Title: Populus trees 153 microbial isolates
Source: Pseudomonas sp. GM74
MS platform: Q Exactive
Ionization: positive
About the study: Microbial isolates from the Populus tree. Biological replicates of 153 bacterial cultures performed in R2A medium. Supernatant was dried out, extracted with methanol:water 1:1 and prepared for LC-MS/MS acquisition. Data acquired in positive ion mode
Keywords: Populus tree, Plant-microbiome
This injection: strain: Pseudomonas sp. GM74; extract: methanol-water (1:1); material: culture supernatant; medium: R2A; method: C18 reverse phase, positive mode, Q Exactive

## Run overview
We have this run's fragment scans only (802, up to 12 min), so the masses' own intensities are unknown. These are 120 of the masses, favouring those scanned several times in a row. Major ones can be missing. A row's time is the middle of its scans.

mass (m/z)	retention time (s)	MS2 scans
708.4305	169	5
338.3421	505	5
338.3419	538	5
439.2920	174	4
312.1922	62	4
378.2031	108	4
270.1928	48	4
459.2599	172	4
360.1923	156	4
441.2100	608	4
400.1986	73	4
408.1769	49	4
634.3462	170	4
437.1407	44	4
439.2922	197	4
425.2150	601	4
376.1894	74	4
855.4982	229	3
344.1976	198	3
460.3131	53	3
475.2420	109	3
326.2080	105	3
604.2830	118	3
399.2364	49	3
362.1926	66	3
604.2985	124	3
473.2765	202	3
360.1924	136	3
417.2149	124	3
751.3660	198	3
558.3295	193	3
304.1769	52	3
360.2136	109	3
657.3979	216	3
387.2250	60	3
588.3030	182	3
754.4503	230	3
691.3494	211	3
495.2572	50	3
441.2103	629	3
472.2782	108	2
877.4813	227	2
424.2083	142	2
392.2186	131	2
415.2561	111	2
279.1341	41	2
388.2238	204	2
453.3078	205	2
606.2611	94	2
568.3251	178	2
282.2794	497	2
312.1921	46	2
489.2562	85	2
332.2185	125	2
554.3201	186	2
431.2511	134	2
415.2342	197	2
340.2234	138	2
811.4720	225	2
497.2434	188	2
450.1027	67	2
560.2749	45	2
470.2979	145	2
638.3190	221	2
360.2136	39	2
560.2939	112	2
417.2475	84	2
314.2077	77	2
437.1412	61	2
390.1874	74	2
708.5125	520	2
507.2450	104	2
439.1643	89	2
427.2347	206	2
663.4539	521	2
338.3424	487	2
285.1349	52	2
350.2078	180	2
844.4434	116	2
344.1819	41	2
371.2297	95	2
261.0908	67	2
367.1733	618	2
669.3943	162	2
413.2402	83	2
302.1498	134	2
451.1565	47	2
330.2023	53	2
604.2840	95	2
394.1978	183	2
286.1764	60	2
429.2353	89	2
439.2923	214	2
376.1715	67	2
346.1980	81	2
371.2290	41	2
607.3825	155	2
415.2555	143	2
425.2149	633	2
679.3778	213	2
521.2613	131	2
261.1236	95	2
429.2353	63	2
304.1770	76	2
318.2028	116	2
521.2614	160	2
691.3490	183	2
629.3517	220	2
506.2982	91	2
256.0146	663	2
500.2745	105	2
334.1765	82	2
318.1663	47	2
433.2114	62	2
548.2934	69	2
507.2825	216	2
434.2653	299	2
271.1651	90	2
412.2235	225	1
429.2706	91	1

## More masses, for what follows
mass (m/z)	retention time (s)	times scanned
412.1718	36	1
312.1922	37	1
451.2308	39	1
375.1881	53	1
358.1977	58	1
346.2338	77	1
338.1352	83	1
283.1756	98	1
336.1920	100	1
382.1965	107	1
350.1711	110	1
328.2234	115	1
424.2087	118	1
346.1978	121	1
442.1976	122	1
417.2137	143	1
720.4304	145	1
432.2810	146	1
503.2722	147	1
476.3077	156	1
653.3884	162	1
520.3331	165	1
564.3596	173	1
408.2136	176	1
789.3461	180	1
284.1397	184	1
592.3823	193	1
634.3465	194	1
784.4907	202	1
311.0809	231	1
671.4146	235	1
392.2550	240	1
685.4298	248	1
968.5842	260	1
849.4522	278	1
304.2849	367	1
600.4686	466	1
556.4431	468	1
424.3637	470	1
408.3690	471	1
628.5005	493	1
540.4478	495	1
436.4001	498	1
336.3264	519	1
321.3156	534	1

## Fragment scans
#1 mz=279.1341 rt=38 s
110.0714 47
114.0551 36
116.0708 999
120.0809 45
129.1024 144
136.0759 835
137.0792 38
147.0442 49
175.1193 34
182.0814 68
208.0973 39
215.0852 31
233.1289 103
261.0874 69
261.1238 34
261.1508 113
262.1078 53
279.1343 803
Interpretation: Level 3: C14H18N2O4 | [M+H]+ | tyrosyl-proline or isomer | NC(Cc1ccc(O)cc1)C(=O)N1CCCC1C(=O)O.
Peak assignments:
114.0551 C5H8NO2+
116.0708 C5H10NO2+
136.0759 C8H10NO+
147.0442 C9H7O2+
262.1078 C14H16NO4+ (loss of NH3)
279.1343 C14H19N2O4+ (precursor)

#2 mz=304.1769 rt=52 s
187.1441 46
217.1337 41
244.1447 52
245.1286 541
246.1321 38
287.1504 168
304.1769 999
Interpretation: [M+H]+ of C15H21N5O2; a weak lead is N=C(N)NCCCC1NC(=O)C(Cc2ccccc2)NC1=O or something close to it.
Peak assignments:
187.1441 C9H19N2O2+
217.1337 C13H17N2O+ (loss of C2H5N3O)
244.1447 C14H18N3O+ (loss of CH4N2O)
245.1286 C14H17N2O2+ (loss of CH5N3)
287.1504 C15H19N4O2+ (loss of NH3)
304.1769 C15H22N5O2+ (precursor)

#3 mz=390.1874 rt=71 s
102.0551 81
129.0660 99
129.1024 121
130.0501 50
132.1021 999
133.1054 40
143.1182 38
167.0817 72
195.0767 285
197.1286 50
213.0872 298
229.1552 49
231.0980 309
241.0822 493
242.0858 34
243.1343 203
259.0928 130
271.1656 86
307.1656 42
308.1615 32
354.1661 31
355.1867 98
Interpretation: [M+H]+ of C16H27N3O8; a weak lead is Glu-Ile-Glu, CCC(C)C(NC(=O)C(N)CCC(=O)O)C(=O)NC(CCC(=O)O)C(=O)O or something close to it.
Peak assignments:
102.0551 C4H8NO2+
129.0660 C5H9N2O2+
130.0501 C5H8NO3+
132.1021 C6H14NO2+
167.0817 C8H11N2O2+
195.0767 C9H11N2O3+
197.1286 C10H17N2O2+
213.0872 C9H13N2O4+
229.1552 C11H21N2O3+
231.0980 C9H15N2O5+
241.0822 C10H13N2O5+
243.1343 C11H19N2O4+
259.0928 C10H15N2O6+
271.1656 C13H23N2O4+

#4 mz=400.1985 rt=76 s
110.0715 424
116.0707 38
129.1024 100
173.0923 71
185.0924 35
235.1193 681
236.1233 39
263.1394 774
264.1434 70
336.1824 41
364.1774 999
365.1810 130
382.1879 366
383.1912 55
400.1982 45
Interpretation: [M+H]+ of C20H25N5O4; a weak lead is NC(Cc1cnc[nH]1)C(=O)N1CCCC1C(=O)NC(Cc1ccccc1)C(=O)O or something close to it.
Peak assignments:
110.0715 C5H8N3+
173.0923 C7H13N2O3+
235.1193 C11H15N4O2+
263.1394 C14H19N2O3+
336.1824 C19H22N5O+ (loss of CH2O2 + H2O)
364.1774 C20H22N5O2+ (loss of 2 H2O)
382.1879 C20H24N5O3+ (loss of H2O)
400.1982 C20H26N5O4+ (precursor)

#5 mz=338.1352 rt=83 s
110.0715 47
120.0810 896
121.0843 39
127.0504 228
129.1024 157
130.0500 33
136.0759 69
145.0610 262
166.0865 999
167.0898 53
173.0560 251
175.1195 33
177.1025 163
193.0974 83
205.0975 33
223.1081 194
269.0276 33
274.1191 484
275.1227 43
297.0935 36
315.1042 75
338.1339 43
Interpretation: [M+H]+ of C15H19N3O6; a weak lead is Asp-Gly-Phe, NC(CC(=O)O)C(=O)NCC(=O)NC(Cc1ccccc1)C(=O)O or something close to it.
Peak assignments:
110.0715 C5H8N3+
127.0504 C5H7N2O2+
136.0759 C8H10NO+
145.0610 C5H9N2O3+
166.0865 C9H12NO2+
173.0560 C6H9N2O4+
177.1025 C10H13N2O+
193.0974 C10H13N2O2+
223.1081 C11H15N2O3+
274.1191 C14H16N3O3+ (loss of CH2O2 + H2O)
338.1339 C15H20N3O6+ (precursor)

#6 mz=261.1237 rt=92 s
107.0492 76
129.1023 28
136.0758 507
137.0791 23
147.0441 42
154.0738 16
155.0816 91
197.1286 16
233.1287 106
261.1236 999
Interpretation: [M+H]+ of C14H16N2O3. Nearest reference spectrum cyclo(tyrosyl-prolyl), O=C1C(Cc2ccc(O)cc2)N=C(O)C2CCCN12; the fit is partial, so an isomer is as likely.
Peak assignments:
107.0492 C7H7O+
136.0758 C8H10NO+
147.0441 C9H7O2+
155.0816 C7H11N2O2+
233.1287 C13H17N2O2+ (loss of CO)
261.1236 C14H17N2O3+ (precursor)

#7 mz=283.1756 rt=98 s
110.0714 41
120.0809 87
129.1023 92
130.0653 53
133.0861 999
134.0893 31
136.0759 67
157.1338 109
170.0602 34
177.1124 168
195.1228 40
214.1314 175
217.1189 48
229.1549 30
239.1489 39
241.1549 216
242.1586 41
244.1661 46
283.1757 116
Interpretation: [M+H]+ of C12H26O7; best candidate, uncertain: Hexaethylene glycol, OCCOCCOCCOCCOCCOCCO.
Structure candidates for C12H26O7 [M+H]+, most likely first:
Hexaethylene glycol, OCCOCCOCCOCCOCCOCCO, p=0.62
none of these, p=0.38
Peak assignments:
133.0861 C6H13O3+
177.1124 C8H17O4+
195.1228 C8H19O5+ (loss of C4H8O2)
283.1757 C12H27O7+ (precursor)

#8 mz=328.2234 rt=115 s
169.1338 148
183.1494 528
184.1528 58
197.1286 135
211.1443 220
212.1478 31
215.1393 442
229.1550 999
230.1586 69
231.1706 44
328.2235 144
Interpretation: [M+H]+ of C16H29N3O4; a weak lead is Diprotin B, CC(C)CC(NC(=O)C1CCCN1C(=O)C(N)C(C)C)C(=O)O or something close to it. Class: Carboxylic acids and derivatives.
Structure candidates for C16H29N3O4 [M+H]+, most likely first:
Diprotin B, CC(C)CC(NC(=O)C1CCCN1C(=O)C(N)C(C)C)C(=O)O, p=0.39
CCC(C)C(NC(=O)C1CCCN1C(=O)C(N)C(C)C)C(=O)O, p=0.31
none of these, p=0.30
Peak assignments:
169.1338 C9H17N2O+
183.1494 C10H19N2O+
197.1286 C10H17N2O2+
211.1443 C11H19N2O2+
215.1393 C10H19N2O3+
229.1550 C11H21N2O3+ (loss of C5H9NO)
231.1706 C11H23N2O3+ (loss of C5H7NO)
328.2235 C16H30N3O4+ (precursor)

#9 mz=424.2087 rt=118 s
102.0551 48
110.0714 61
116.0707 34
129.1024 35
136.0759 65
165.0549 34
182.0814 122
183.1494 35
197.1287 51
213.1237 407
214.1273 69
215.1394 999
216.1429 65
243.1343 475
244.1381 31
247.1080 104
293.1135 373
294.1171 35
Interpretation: [M+H]+ of C20H29N3O7; a weak lead is Ile-Tyr-Glu, CCC(C)C(N)C(=O)NC(Cc1ccc(O)cc1)C(=O)NC(CCC(=O)O)C(=O)O or something close to it.
Peak assignments:
102.0551 C4H8NO2+
110.0714 C5H8N3+
136.0759 C8H10NO+
182.0814 C9H12NO3+
197.1287 C10H17N2O2+
213.1237 C10H17N2O3+
215.1394 C10H19N2O3+
243.1343 C11H19N2O4+
247.1080 C13H15N2O3+
293.1135 C14H17N2O5+

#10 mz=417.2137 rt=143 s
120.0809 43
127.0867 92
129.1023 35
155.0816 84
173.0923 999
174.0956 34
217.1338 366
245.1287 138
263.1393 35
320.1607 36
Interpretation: [M+H]+ of C21H28N4O5; a weak lead is O=C(O)CNC(=O)C1CCCN1C(=O)C(Cc1ccccc1)NC(=O)C1CCCN1 or something close to it.
Peak assignments:
127.0867 C6H11N2O+
155.0816 C7H11N2O2+
173.0923 C7H13N2O3+
217.1338 C13H17N2O+
245.1287 C14H17N2O2+

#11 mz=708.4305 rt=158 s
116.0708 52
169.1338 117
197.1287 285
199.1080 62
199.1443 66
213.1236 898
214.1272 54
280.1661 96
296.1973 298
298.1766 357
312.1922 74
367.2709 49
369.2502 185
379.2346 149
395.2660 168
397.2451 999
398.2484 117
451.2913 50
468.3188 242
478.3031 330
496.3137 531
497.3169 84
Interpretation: [M+H]+ of C34H57N7O9; probably CC(C)C(NC(=O)C(NC(=O)C1CCCN1C(=O)C(N)C(C)O)C(C)C)C(=O)NC(C(=O)N1CCCC1C(=O)N1CCCC1C(=O)O)C(C)C or a near isomer. Class: Polypeptides.
Peak assignments:
116.0708 C5H10NO2+
169.1338 C9H17N2O+
197.1287 C10H17N2O2+
199.1080 C9H15N2O3+
199.1443 C10H19N2O2+
213.1236 C10H17N2O3+
280.1661 C14H22N3O3+
296.1973 C15H26N3O3+
367.2709 C19H35N4O3+
369.2502 C18H33N4O4+
379.2346 C19H31N4O4+
395.2660 C20H35N4O4+
496.3137 C24H42N5O6+

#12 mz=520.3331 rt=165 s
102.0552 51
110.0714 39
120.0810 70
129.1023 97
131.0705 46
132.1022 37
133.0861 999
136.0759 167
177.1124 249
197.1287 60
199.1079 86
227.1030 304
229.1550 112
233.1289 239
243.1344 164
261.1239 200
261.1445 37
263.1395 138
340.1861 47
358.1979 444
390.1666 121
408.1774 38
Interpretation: [M+NH4]+ of C22H46O12; probably undecaethylene glycol, OCCOCCOCCOCCOCCOCCOCCOCCOCCOCCOCCO or a near isomer. Much of the strong signal is not assigned to this ion.

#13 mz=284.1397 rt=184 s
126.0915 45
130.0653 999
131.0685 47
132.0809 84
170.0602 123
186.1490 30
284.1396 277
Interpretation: cyclo(L-Trp-L-Pro), C16H17N3O2, [M+H]+, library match (level 2). SMILES O=C1NC(Cc2c[nH]c3ccccc23)C(=O)N2CCCC12.
Peak assignments:
130.0653 C9H8N+ indolylmethyl (quinolinium)
132.0809 C9H10N+ from *Cc1c[nH]c2ccccc12
170.0602 C11H8NO+
284.1396 C16H18N3O2+ (precursor)

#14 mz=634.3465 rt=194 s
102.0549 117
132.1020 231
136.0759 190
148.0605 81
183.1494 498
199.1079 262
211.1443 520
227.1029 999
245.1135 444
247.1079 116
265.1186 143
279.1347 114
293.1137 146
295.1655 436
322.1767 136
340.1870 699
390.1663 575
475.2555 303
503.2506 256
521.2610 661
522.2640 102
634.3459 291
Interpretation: [M+H]+ of C31H47N5O9; a weak lead is CCC(C)C(NC(=O)C(Cc1ccc(O)cc1)NC(=O)C(CC(C)C)NC(=O)C1CCCN1C(=O)C(N)CCC(=O)O)C(=O)O or something close to it.
Peak assignments:
102.0549 C4H8NO2+
132.1020 C6H14NO2+
136.0759 C8H10NO+
148.0605 C5H10NO4+
183.1494 C10H19N2O+
199.1079 C9H15N2O3+
211.1443 C11H19N2O2+
227.1029 C10H15N2O4+
245.1135 C10H17N2O5+
247.1079 C13H15N2O3+
265.1186 C13H17N2O4+
279.1347 C14H19N2O4+
293.1137 C14H17N2O5+
295.1655 C15H23N2O4+
322.1767 C16H24N3O4+
340.1870 C16H26N3O5+
390.1663 C19H24N3O6+
475.2555 C24H35N4O6+
503.2506 C25H35N4O7+
521.2610 C25H37N4O8+
634.3459 C31H48N5O9+ (precursor)

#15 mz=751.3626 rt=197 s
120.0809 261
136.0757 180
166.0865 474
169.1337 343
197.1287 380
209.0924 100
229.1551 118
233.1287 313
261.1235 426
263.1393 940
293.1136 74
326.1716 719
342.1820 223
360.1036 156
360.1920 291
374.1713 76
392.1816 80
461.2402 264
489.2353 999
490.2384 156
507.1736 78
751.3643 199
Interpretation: [M+H]+ of C38H50N6O10; a weak lead is CC(C)C(NC(=O)C1CCCN1C(=O)C(N)Cc1ccc(O)cc1)C(=O)NC(CCC(=O)O)C(=O)N1CCCC1C(=O)NC(Cc1ccccc1)C(=O)O or something close to it. A better scan would help confirm this.
Peak assignments:
136.0757 C8H10NO+
166.0865 C9H12NO2+
169.1337 C9H17N2O+
197.1287 C10H17N2O2+
209.0924 C10H13N2O3+
229.1551 C11H21N2O3+
233.1287 C13H17N2O2+
261.1235 C14H17N2O3+
263.1393 C14H19N2O3+
293.1136 C14H17N2O5+
326.1716 C15H24N3O5+
342.1820 C19H24N3O3+
360.1920 C19H26N3O4+
374.1713 C19H24N3O5+
392.1816 C19H26N3O6+
489.2353 C24H33N4O7+
507.1736 C22H27N4O10+
751.3643 C38H51N6O10+ (precursor)

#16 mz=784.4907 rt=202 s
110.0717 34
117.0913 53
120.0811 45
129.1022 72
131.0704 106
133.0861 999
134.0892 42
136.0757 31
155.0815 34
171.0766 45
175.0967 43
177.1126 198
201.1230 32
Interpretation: [M+NH4]+ of C34H70O18; best candidate, uncertain: HO-PEG17-OH, OCCOCCOCCOCCOCCOCCOCCOCCOCCOCCOCCOCCOCCOCCOCCOCCOCCO.
Structure candidates for C34H70O18 [M+NH4]+, most likely first:
HO-PEG17-OH, OCCOCCOCCOCCOCCOCCOCCOCCOCCOCCOCCOCCOCCOCCOCCOCCOCCO, p=0.55
none of these, p=0.45
Peak assignments:
117.0913 C6H13O2+
131.0704 C6H11O3+
133.0861 C6H13O3+
175.0967 C8H15O4+
177.1126 C8H17O4+

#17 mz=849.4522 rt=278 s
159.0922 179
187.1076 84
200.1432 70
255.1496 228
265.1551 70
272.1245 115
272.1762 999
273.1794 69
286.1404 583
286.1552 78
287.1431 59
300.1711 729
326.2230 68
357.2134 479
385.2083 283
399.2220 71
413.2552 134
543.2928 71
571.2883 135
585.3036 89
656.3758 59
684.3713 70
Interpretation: [M+H]+ of C43H60N8O10; a weak lead is CCC(C)C(NC(=O)C(N)Cc1c[nH]c2ccccc12)C(=O)NC(CC(C)C)C(=O)NCC(=O)NC(CC(=O)O)C(=O)NC(C(=O)NC(Cc1ccccc1)C(=O)O)C(C)C or something close to it.
Peak assignments:
159.0922 C10H11N2+
187.1076 C8H15N2O3+
200.1432 C14H18N+
255.1496 C16H19N2O+
265.1551 C14H21N2O3+
272.1245 C11H18N3O5+
272.1762 C16H22N3O+
286.1552 C16H20N3O2+
300.1711 C17H22N3O2+
326.2230 C20H28N3O+
399.2220 C17H35O10+
571.2883 C28H39N6O7+
585.3036 C29H41N6O7+
656.3758 C33H50N7O7+
684.3713 C34H50N7O8+

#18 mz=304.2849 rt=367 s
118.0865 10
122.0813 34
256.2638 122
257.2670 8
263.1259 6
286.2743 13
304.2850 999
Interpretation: [M+H]+ of C17H37NO3; a weak lead is N,N-bis(2-hydroxyethyl)tridecan-1-amine oxide, CCCCCCCCCCCCC[N+]([O-])(CCO)CCO or something close to it. Class: Organonitrogen compounds.
Peak assignments:
118.0865 C5H12NO2+
122.0813 C4H12NO3+
256.2638 C16H34NO+ (loss of CH4O2)
286.2743 C17H36NO2+ (loss of H2O)
304.2850 C17H38NO3+ (precursor)

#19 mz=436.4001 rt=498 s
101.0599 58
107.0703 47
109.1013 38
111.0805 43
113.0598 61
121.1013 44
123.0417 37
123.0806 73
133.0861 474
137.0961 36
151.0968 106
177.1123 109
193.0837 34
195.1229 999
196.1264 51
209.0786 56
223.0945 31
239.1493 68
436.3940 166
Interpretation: [M+NH4]+ of C24H50O5; a weak lead is 2-[2-[2-(2-hexadecoxyethoxy)ethoxy]ethoxy]ethanol, CCCCCCCCCCCCCCCCOCCOCCOCCOCCO or something close to it.
Peak assignments:
101.0599 C5H9O2+
107.0703 C4H11O3+
111.0805 C7H11O+
113.0598 C6H9O2+
121.1013 C9H13+
123.0806 C8H11O+
151.0968 C6H15O4+
195.1229 C8H19O5+

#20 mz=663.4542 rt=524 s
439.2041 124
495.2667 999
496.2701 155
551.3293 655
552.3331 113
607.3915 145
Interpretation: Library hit: Tris(2,4-di-tert-butylphenyl)phosphate; C42H63O4P; [M+H]+; CC(C)(C)c1ccc(OP(=O)(Oc2ccc(C(C)(C)C)cc2C(C)(C)C)Oc2ccc(C(C)(C)C)cc2C(C)(C)C)c(C(C)(C)C)c1. No standard was run, so an isomer is possible.
Peak assignments:
439.2041 C26H32O4P+
495.2667 C30H40O4P+
551.3293 C34H48O4P+
607.3915 C38H56O4P+ (loss of C4H8)

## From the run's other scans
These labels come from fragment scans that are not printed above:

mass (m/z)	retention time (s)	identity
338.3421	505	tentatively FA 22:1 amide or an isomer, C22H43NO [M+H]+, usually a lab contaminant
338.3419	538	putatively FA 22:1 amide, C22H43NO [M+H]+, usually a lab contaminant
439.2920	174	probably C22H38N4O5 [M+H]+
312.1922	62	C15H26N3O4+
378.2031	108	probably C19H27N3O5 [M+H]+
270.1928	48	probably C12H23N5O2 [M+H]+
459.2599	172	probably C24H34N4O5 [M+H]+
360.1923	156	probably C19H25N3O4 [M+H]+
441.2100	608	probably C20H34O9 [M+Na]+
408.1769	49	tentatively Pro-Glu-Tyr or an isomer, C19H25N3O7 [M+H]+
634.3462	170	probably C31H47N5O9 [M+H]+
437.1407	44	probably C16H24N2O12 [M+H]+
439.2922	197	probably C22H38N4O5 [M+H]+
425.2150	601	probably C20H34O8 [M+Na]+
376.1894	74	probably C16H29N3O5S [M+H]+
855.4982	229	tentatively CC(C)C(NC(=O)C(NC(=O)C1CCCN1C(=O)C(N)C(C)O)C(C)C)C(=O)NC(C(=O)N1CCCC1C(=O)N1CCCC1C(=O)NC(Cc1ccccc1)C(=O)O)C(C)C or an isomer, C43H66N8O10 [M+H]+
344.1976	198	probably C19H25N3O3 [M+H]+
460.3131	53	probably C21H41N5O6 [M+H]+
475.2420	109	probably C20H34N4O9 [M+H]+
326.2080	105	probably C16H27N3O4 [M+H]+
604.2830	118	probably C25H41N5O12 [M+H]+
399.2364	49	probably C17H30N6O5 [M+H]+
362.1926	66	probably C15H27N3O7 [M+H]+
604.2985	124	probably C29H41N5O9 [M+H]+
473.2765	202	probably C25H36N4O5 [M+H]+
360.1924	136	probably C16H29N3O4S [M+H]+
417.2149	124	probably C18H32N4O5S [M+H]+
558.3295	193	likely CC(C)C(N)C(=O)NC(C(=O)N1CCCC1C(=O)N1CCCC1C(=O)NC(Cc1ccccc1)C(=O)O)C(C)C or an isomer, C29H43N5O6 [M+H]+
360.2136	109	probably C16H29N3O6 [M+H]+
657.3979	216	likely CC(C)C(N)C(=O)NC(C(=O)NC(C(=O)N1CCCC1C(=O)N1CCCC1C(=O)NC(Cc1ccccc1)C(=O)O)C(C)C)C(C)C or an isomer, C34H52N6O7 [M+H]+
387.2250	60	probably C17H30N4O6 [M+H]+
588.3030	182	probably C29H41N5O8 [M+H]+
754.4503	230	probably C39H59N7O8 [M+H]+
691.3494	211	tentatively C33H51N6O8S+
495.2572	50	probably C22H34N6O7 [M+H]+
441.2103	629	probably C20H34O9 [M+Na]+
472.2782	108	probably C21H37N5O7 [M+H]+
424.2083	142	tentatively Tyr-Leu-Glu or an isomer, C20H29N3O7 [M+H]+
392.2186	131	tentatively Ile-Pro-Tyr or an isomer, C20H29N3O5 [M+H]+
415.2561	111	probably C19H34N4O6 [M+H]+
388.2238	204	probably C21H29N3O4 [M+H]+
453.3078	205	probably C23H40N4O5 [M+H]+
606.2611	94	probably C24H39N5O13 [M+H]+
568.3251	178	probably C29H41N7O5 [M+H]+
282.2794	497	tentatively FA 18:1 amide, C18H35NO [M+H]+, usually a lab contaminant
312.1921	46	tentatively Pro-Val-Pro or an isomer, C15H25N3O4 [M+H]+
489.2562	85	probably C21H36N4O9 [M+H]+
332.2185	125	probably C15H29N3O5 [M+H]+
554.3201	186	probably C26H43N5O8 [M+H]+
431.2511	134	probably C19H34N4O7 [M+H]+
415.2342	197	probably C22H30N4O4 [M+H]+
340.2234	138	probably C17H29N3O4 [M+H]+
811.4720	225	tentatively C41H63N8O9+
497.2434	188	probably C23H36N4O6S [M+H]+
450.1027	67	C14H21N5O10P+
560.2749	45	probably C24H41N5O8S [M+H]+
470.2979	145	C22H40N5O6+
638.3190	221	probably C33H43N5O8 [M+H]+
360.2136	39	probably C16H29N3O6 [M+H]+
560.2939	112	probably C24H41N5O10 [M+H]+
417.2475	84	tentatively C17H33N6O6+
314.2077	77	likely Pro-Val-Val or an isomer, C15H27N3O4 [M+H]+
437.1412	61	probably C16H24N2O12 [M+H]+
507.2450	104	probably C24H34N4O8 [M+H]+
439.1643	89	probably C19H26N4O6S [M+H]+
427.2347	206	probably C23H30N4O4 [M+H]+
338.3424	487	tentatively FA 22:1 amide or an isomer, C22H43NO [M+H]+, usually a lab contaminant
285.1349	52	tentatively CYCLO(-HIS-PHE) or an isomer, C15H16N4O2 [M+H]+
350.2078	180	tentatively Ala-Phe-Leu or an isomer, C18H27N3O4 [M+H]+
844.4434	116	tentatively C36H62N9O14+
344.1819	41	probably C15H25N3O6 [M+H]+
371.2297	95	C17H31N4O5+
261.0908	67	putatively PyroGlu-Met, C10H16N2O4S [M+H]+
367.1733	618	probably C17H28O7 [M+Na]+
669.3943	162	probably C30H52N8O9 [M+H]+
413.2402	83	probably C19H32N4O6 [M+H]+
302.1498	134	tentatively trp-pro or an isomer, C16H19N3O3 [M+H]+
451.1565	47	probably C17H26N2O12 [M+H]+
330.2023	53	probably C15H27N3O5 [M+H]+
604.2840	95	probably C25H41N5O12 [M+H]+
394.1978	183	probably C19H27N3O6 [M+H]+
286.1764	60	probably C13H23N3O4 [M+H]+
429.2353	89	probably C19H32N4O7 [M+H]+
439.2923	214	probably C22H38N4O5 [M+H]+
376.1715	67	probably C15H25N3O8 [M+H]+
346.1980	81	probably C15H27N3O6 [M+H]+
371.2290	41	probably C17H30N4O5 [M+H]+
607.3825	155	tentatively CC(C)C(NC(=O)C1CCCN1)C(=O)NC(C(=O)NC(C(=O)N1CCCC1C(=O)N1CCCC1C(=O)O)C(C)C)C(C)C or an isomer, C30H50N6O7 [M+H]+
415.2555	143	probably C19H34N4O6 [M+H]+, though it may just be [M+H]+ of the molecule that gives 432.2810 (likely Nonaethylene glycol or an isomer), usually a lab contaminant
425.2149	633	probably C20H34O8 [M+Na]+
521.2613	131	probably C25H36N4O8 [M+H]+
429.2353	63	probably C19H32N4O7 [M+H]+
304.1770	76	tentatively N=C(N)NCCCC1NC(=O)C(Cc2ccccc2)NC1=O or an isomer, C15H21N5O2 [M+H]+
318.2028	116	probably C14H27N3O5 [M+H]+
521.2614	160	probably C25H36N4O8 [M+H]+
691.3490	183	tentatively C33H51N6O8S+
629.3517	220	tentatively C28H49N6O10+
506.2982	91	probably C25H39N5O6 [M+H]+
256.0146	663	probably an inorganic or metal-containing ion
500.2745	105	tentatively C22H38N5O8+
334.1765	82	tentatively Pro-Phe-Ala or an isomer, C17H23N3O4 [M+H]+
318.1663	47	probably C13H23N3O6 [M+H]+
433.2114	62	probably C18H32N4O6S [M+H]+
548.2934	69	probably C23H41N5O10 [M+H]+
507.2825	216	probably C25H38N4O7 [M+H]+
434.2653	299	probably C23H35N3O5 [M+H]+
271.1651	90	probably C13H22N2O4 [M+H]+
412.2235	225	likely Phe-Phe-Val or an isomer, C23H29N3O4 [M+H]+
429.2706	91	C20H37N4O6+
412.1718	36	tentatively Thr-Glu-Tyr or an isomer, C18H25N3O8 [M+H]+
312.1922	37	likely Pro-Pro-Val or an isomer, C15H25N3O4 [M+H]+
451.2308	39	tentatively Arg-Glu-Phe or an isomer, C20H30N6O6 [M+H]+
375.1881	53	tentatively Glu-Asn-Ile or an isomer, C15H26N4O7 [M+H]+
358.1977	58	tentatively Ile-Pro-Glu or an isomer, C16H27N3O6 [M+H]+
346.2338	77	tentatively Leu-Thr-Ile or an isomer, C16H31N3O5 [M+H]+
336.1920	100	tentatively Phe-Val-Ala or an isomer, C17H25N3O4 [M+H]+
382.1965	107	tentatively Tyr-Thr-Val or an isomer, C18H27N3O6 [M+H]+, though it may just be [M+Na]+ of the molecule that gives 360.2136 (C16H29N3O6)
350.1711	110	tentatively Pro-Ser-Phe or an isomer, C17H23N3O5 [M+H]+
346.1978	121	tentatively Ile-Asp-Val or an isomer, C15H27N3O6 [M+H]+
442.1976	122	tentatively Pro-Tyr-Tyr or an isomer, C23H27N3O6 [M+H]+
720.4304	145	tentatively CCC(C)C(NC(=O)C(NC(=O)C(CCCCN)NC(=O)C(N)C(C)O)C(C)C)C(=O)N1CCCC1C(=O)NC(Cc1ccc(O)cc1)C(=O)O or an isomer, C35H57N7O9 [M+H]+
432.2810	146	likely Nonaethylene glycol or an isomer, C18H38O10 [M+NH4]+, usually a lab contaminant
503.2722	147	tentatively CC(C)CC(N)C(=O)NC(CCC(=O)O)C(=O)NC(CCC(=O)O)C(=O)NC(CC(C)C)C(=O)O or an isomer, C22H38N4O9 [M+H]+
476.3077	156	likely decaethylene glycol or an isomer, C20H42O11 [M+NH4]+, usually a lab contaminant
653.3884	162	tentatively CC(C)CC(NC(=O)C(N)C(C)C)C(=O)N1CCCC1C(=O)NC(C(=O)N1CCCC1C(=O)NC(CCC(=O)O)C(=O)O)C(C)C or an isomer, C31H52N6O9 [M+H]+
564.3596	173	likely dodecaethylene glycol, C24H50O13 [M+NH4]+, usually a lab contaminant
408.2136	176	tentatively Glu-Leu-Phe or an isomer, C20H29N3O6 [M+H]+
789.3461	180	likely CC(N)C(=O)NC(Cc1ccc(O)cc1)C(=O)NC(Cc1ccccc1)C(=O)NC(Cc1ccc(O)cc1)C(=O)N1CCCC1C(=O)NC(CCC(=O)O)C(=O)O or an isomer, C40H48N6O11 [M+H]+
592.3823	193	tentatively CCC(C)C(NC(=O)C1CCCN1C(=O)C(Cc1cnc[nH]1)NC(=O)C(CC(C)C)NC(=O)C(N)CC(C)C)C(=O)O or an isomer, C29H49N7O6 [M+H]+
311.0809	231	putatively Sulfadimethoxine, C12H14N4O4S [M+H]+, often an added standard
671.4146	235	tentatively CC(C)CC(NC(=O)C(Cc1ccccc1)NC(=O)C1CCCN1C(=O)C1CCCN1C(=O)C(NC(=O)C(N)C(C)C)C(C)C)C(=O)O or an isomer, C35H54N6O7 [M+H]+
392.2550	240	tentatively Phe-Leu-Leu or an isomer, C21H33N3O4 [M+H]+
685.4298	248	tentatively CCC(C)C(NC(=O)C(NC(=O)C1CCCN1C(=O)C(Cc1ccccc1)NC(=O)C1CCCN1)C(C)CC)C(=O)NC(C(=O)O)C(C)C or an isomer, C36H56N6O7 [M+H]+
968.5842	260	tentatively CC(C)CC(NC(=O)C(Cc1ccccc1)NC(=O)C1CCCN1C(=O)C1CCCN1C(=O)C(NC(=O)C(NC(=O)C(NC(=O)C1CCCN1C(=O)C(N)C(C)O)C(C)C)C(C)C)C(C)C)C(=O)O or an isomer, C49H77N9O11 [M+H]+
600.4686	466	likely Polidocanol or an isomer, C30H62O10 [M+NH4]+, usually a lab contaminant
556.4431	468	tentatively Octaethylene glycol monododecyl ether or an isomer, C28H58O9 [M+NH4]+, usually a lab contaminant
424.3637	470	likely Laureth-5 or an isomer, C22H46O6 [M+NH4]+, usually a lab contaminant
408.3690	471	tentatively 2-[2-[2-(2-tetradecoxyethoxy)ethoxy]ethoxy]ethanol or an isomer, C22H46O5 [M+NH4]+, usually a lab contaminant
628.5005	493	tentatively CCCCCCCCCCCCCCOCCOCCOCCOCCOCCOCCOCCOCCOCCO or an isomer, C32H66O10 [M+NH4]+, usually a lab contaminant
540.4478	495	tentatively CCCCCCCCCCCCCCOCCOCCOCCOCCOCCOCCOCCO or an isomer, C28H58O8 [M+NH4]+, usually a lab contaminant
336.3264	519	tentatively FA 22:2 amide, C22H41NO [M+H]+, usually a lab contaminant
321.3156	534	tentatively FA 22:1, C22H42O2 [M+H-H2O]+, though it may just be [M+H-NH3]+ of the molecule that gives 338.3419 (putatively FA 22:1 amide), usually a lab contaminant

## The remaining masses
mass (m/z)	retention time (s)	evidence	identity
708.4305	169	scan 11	likely CC(C)C(NC(=O)C(NC(=O)C1CCCN1C(=O)C(N)C(C)O)C(C)C)C(=O)NC(C(=O)N1CCCC1C(=O)N1CCCC1C(=O)O)C(C)C or an isomer, C34H57N7O9 [M+H]+
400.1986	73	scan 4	tentatively NC(Cc1cnc[nH]1)C(=O)N1CCCC1C(=O)NC(Cc1ccccc1)C(=O)O or an isomer, C20H25N5O4 [M+H]+
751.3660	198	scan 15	tentatively CC(C)C(NC(=O)C1CCCN1C(=O)C(N)Cc1ccc(O)cc1)C(=O)NC(CCC(=O)O)C(=O)N1CCCC1C(=O)NC(Cc1ccccc1)C(=O)O or an isomer, C38H50N6O10 [M+H]+
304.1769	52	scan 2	tentatively N=C(N)NCCCC1NC(=O)C(Cc2ccccc2)NC1=O or an isomer, C15H21N5O2 [M+H]+
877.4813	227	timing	probably [M+Na]+ of the molecule that gives 855.4982 (C43H66N8O10)
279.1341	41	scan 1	tentatively tyrosyl-proline or an isomer, C14H18N2O4 [M+H]+
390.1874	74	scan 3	tentatively Glu-Ile-Glu or an isomer, C16H27N3O8 [M+H]+
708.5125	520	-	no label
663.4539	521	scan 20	putatively Tris(2,4-di-tert-butylphenyl)phosphate, C42H63O4P [M+H]+, usually a lab contaminant
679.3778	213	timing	probably [M+Na]+ of the molecule that gives 657.3979 (C34H52N6O7)
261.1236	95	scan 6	tentatively cyclo(tyrosyl-prolyl) or an isomer, C14H16N2O3 [M+H]+
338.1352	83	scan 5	tentatively Asp-Gly-Phe or an isomer, C15H19N3O6 [M+H]+
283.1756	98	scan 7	tentatively Hexaethylene glycol, C12H26O7 [M+H]+, usually a lab contaminant
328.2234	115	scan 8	tentatively Diprotin B or an isomer, C16H29N3O4 [M+H]+
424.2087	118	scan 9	tentatively Ile-Tyr-Glu or an isomer, C20H29N3O7 [M+H]+
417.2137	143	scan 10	tentatively O=C(O)CNC(=O)C1CCCN1C(=O)C(Cc1ccccc1)NC(=O)C1CCCN1 or an isomer, C21H28N4O5 [M+H]+
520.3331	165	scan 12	likely undecaethylene glycol or an isomer, C22H46O12 [M+NH4]+ (the spectrum may be mixed), usually a lab contaminant
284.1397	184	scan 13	putatively cyclo(L-Trp-L-Pro), C16H17N3O2 [M+H]+
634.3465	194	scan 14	tentatively CCC(C)C(NC(=O)C(Cc1ccc(O)cc1)NC(=O)C(CC(C)C)NC(=O)C1CCCN1C(=O)C(N)CCC(=O)O)C(=O)O or an isomer, C31H47N5O9 [M+H]+
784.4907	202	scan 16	tentatively HO-PEG17-OH, C34H70O18 [M+NH4]+, usually a lab contaminant
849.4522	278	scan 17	tentatively CCC(C)C(NC(=O)C(N)Cc1c[nH]c2ccccc12)C(=O)NC(CC(C)C)C(=O)NCC(=O)NC(CC(=O)O)C(=O)NC(C(=O)NC(Cc1ccccc1)C(=O)O)C(C)C or an isomer, C43H60N8O10 [M+H]+
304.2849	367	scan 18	tentatively N,N-bis(2-hydroxyethyl)tridecan-1-amine oxide or an isomer, C17H37NO3 [M+H]+, usually a lab contaminant
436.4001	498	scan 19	tentatively 2-[2-[2-(2-hexadecoxyethoxy)ethoxy]ethoxy]ethanol or an isomer, C24H50O5 [M+NH4]+, usually a lab contaminant

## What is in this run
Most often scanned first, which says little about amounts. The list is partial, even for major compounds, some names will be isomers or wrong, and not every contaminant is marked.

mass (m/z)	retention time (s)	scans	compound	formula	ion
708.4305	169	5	likely CC(C)C(NC(=O)C(NC(=O)C1CCCN1C(=O)C(N)C(C)O)C(C)C)C(=O)NC(C(=O)N1CCCC1C(=O)N1CCCC1C(=O)O)C(C)C or an isomer	C34H57N7O9	[M+H]+
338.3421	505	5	tentatively FA 22:1 amide or an isomer, usually a lab contaminant	C22H43NO	[M+H]+
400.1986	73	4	tentatively NC(Cc1cnc[nH]1)C(=O)N1CCCC1C(=O)NC(Cc1ccccc1)C(=O)O or an isomer	C20H25N5O4	[M+H]+
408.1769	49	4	tentatively Pro-Glu-Tyr or an isomer	C19H25N3O7	[M+H]+
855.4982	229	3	tentatively CC(C)C(NC(=O)C(NC(=O)C1CCCN1C(=O)C(N)C(C)O)C(C)C)C(=O)NC(C(=O)N1CCCC1C(=O)N1CCCC1C(=O)NC(Cc1ccccc1)C(=O)O)C(C)C or an isomer	C43H66N8O10	[M+H]+
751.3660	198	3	tentatively CC(C)C(NC(=O)C1CCCN1C(=O)C(N)Cc1ccc(O)cc1)C(=O)NC(CCC(=O)O)C(=O)N1CCCC1C(=O)NC(Cc1ccccc1)C(=O)O or an isomer	C38H50N6O10	[M+H]+
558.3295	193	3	likely CC(C)C(N)C(=O)NC(C(=O)N1CCCC1C(=O)N1CCCC1C(=O)NC(Cc1ccccc1)C(=O)O)C(C)C or an isomer	C29H43N5O6	[M+H]+
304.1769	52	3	tentatively N=C(N)NCCCC1NC(=O)C(Cc2ccccc2)NC1=O or an isomer	C15H21N5O2	[M+H]+
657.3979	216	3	likely CC(C)C(N)C(=O)NC(C(=O)NC(C(=O)N1CCCC1C(=O)N1CCCC1C(=O)NC(Cc1ccccc1)C(=O)O)C(C)C)C(C)C or an isomer	C34H52N6O7	[M+H]+
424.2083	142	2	tentatively Tyr-Leu-Glu or an isomer	C20H29N3O7	[M+H]+
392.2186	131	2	tentatively Ile-Pro-Tyr or an isomer	C20H29N3O5	[M+H]+
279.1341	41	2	tentatively tyrosyl-proline or an isomer	C14H18N2O4	[M+H]+
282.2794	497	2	tentatively FA 18:1 amide, usually a lab contaminant	C18H35NO	[M+H]+
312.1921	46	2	tentatively Pro-Val-Pro or an isomer	C15H25N3O4	[M+H]+
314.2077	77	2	likely Pro-Val-Val or an isomer	C15H27N3O4	[M+H]+
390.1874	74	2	tentatively Glu-Ile-Glu or an isomer	C16H27N3O8	[M+H]+
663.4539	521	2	putatively Tris(2,4-di-tert-butylphenyl)phosphate, usually a lab contaminant	C42H63O4P	[M+H]+
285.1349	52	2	tentatively CYCLO(-HIS-PHE) or an isomer	C15H16N4O2	[M+H]+
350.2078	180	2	tentatively Ala-Phe-Leu or an isomer	C18H27N3O4	[M+H]+
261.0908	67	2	putatively PyroGlu-Met	C10H16N2O4S	[M+H]+
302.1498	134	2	tentatively trp-pro or an isomer	C16H19N3O3	[M+H]+
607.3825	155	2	tentatively CC(C)C(NC(=O)C1CCCN1)C(=O)NC(C(=O)NC(C(=O)N1CCCC1C(=O)N1CCCC1C(=O)O)C(C)C)C(C)C or an isomer	C30H50N6O7	[M+H]+
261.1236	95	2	tentatively cyclo(tyrosyl-prolyl) or an isomer	C14H16N2O3	[M+H]+
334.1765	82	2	tentatively Pro-Phe-Ala or an isomer	C17H23N3O4	[M+H]+
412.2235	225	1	likely Phe-Phe-Val or an isomer	C23H29N3O4	[M+H]+
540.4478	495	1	tentatively CCCCCCCCCCCCCCOCCOCCOCCOCCOCCOCCOCCO or an isomer, usually a lab contaminant	C28H58O8	[M+NH4]+
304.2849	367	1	tentatively N,N-bis(2-hydroxyethyl)tridecan-1-amine oxide or an isomer, usually a lab contaminant	C17H37NO3	[M+H]+
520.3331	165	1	likely undecaethylene glycol or an isomer (the spectrum may be mixed), usually a lab contaminant	C22H46O12	[M+NH4]+
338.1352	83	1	tentatively Asp-Gly-Phe or an isomer	C15H19N3O6	[M+H]+
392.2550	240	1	tentatively Phe-Leu-Leu or an isomer	C21H33N3O4	[M+H]+
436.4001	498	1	tentatively 2-[2-[2-(2-hexadecoxyethoxy)ethoxy]ethoxy]ethanol or an isomer, usually a lab contaminant	C24H50O5	[M+NH4]+
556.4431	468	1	tentatively Octaethylene glycol monododecyl ether or an isomer, usually a lab contaminant	C28H58O9	[M+NH4]+
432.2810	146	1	likely Nonaethylene glycol or an isomer, usually a lab contaminant	C18H38O10	[M+NH4]+
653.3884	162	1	tentatively CC(C)CC(NC(=O)C(N)C(C)C)C(=O)N1CCCC1C(=O)NC(C(=O)N1CCCC1C(=O)NC(CCC(=O)O)C(=O)O)C(C)C or an isomer	C31H52N6O9	[M+H]+
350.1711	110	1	tentatively Pro-Ser-Phe or an isomer	C17H23N3O5	[M+H]+
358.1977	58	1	tentatively Ile-Pro-Glu or an isomer	C16H27N3O6	[M+H]+
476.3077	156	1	likely decaethylene glycol or an isomer, usually a lab contaminant	C20H42O11	[M+NH4]+
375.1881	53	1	tentatively Glu-Asn-Ile or an isomer	C15H26N4O7	[M+H]+
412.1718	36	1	tentatively Thr-Glu-Tyr or an isomer	C18H25N3O8	[M+H]+
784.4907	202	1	tentatively HO-PEG17-OH, usually a lab contaminant	C34H70O18	[M+NH4]+
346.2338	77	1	tentatively Leu-Thr-Ile or an isomer	C16H31N3O5	[M+H]+
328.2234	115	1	tentatively Diprotin B or an isomer	C16H29N3O4	[M+H]+
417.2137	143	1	tentatively O=C(O)CNC(=O)C1CCCN1C(=O)C(Cc1ccccc1)NC(=O)C1CCCN1 or an isomer	C21H28N4O5	[M+H]+
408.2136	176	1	tentatively Glu-Leu-Phe or an isomer	C20H29N3O6	[M+H]+
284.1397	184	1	putatively cyclo(L-Trp-L-Pro)	C16H17N3O2	[M+H]+
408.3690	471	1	tentatively 2-[2-[2-(2-tetradecoxyethoxy)ethoxy]ethoxy]ethanol or an isomer, usually a lab contaminant	C22H46O5	[M+NH4]+
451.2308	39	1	tentatively Arg-Glu-Phe or an isomer	C20H30N6O6	[M+H]+
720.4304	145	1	tentatively CCC(C)C(NC(=O)C(NC(=O)C(CCCCN)NC(=O)C(N)C(C)O)C(C)C)C(=O)N1CCCC1C(=O)NC(Cc1ccc(O)cc1)C(=O)O or an isomer	C35H57N7O9	[M+H]+
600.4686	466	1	likely Polidocanol or an isomer, usually a lab contaminant	C30H62O10	[M+NH4]+
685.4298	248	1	tentatively CCC(C)C(NC(=O)C(NC(=O)C1CCCN1C(=O)C(Cc1ccccc1)NC(=O)C1CCCN1)C(C)CC)C(=O)NC(C(=O)O)C(C)C or an isomer	C36H56N6O7	[M+H]+
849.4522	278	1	tentatively CCC(C)C(NC(=O)C(N)Cc1c[nH]c2ccccc12)C(=O)NC(CC(C)C)C(=O)NCC(=O)NC(CC(=O)O)C(=O)NC(C(=O)NC(Cc1ccccc1)C(=O)O)C(C)C or an isomer	C43H60N8O10	[M+H]+
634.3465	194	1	tentatively CCC(C)C(NC(=O)C(Cc1ccc(O)cc1)NC(=O)C(CC(C)C)NC(=O)C1CCCN1C(=O)C(N)CCC(=O)O)C(=O)O or an isomer	C31H47N5O9	[M+H]+
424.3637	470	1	likely Laureth-5 or an isomer, usually a lab contaminant	C22H46O6	[M+NH4]+
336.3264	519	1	tentatively FA 22:2 amide, usually a lab contaminant	C22H41NO	[M+H]+
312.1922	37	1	likely Pro-Pro-Val or an isomer	C15H25N3O4	[M+H]+
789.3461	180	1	likely CC(N)C(=O)NC(Cc1ccc(O)cc1)C(=O)NC(Cc1ccccc1)C(=O)NC(Cc1ccc(O)cc1)C(=O)N1CCCC1C(=O)NC(CCC(=O)O)C(=O)O or an isomer	C40H48N6O11	[M+H]+
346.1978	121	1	tentatively Ile-Asp-Val or an isomer	C15H27N3O6	[M+H]+
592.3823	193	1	tentatively CCC(C)C(NC(=O)C1CCCN1C(=O)C(Cc1cnc[nH]1)NC(=O)C(CC(C)C)NC(=O)C(N)CC(C)C)C(=O)O or an isomer	C29H49N7O6	[M+H]+
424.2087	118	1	tentatively Ile-Tyr-Glu or an isomer	C20H29N3O7	[M+H]+
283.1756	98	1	tentatively Hexaethylene glycol, usually a lab contaminant	C12H26O7	[M+H]+
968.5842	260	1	tentatively CC(C)CC(NC(=O)C(Cc1ccccc1)NC(=O)C1CCCN1C(=O)C1CCCN1C(=O)C(NC(=O)C(NC(=O)C(NC(=O)C1CCCN1C(=O)C(N)C(C)O)C(C)C)C(C)C)C(C)C)C(=O)O or an isomer	C49H77N9O11	[M+H]+
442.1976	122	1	tentatively Pro-Tyr-Tyr or an isomer	C23H27N3O6	[M+H]+
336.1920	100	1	tentatively Phe-Val-Ala or an isomer	C17H25N3O4	[M+H]+
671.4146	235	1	tentatively CC(C)CC(NC(=O)C(Cc1ccccc1)NC(=O)C1CCCN1C(=O)C1CCCN1C(=O)C(NC(=O)C(N)C(C)C)C(C)C)C(=O)O or an isomer	C35H54N6O7	[M+H]+
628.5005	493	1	tentatively CCCCCCCCCCCCCCOCCOCCOCCOCCOCCOCCOCCOCCOCCO or an isomer, usually a lab contaminant	C32H66O10	[M+NH4]+
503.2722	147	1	tentatively CC(C)CC(N)C(=O)NC(CCC(=O)O)C(=O)NC(CCC(=O)O)C(=O)NC(CC(C)C)C(=O)O or an isomer	C22H38N4O9	[M+H]+
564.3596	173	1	likely dodecaethylene glycol, usually a lab contaminant	C24H50O13	[M+NH4]+
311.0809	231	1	putatively Sulfadimethoxine, often an added standard	C12H14N4O4S	[M+H]+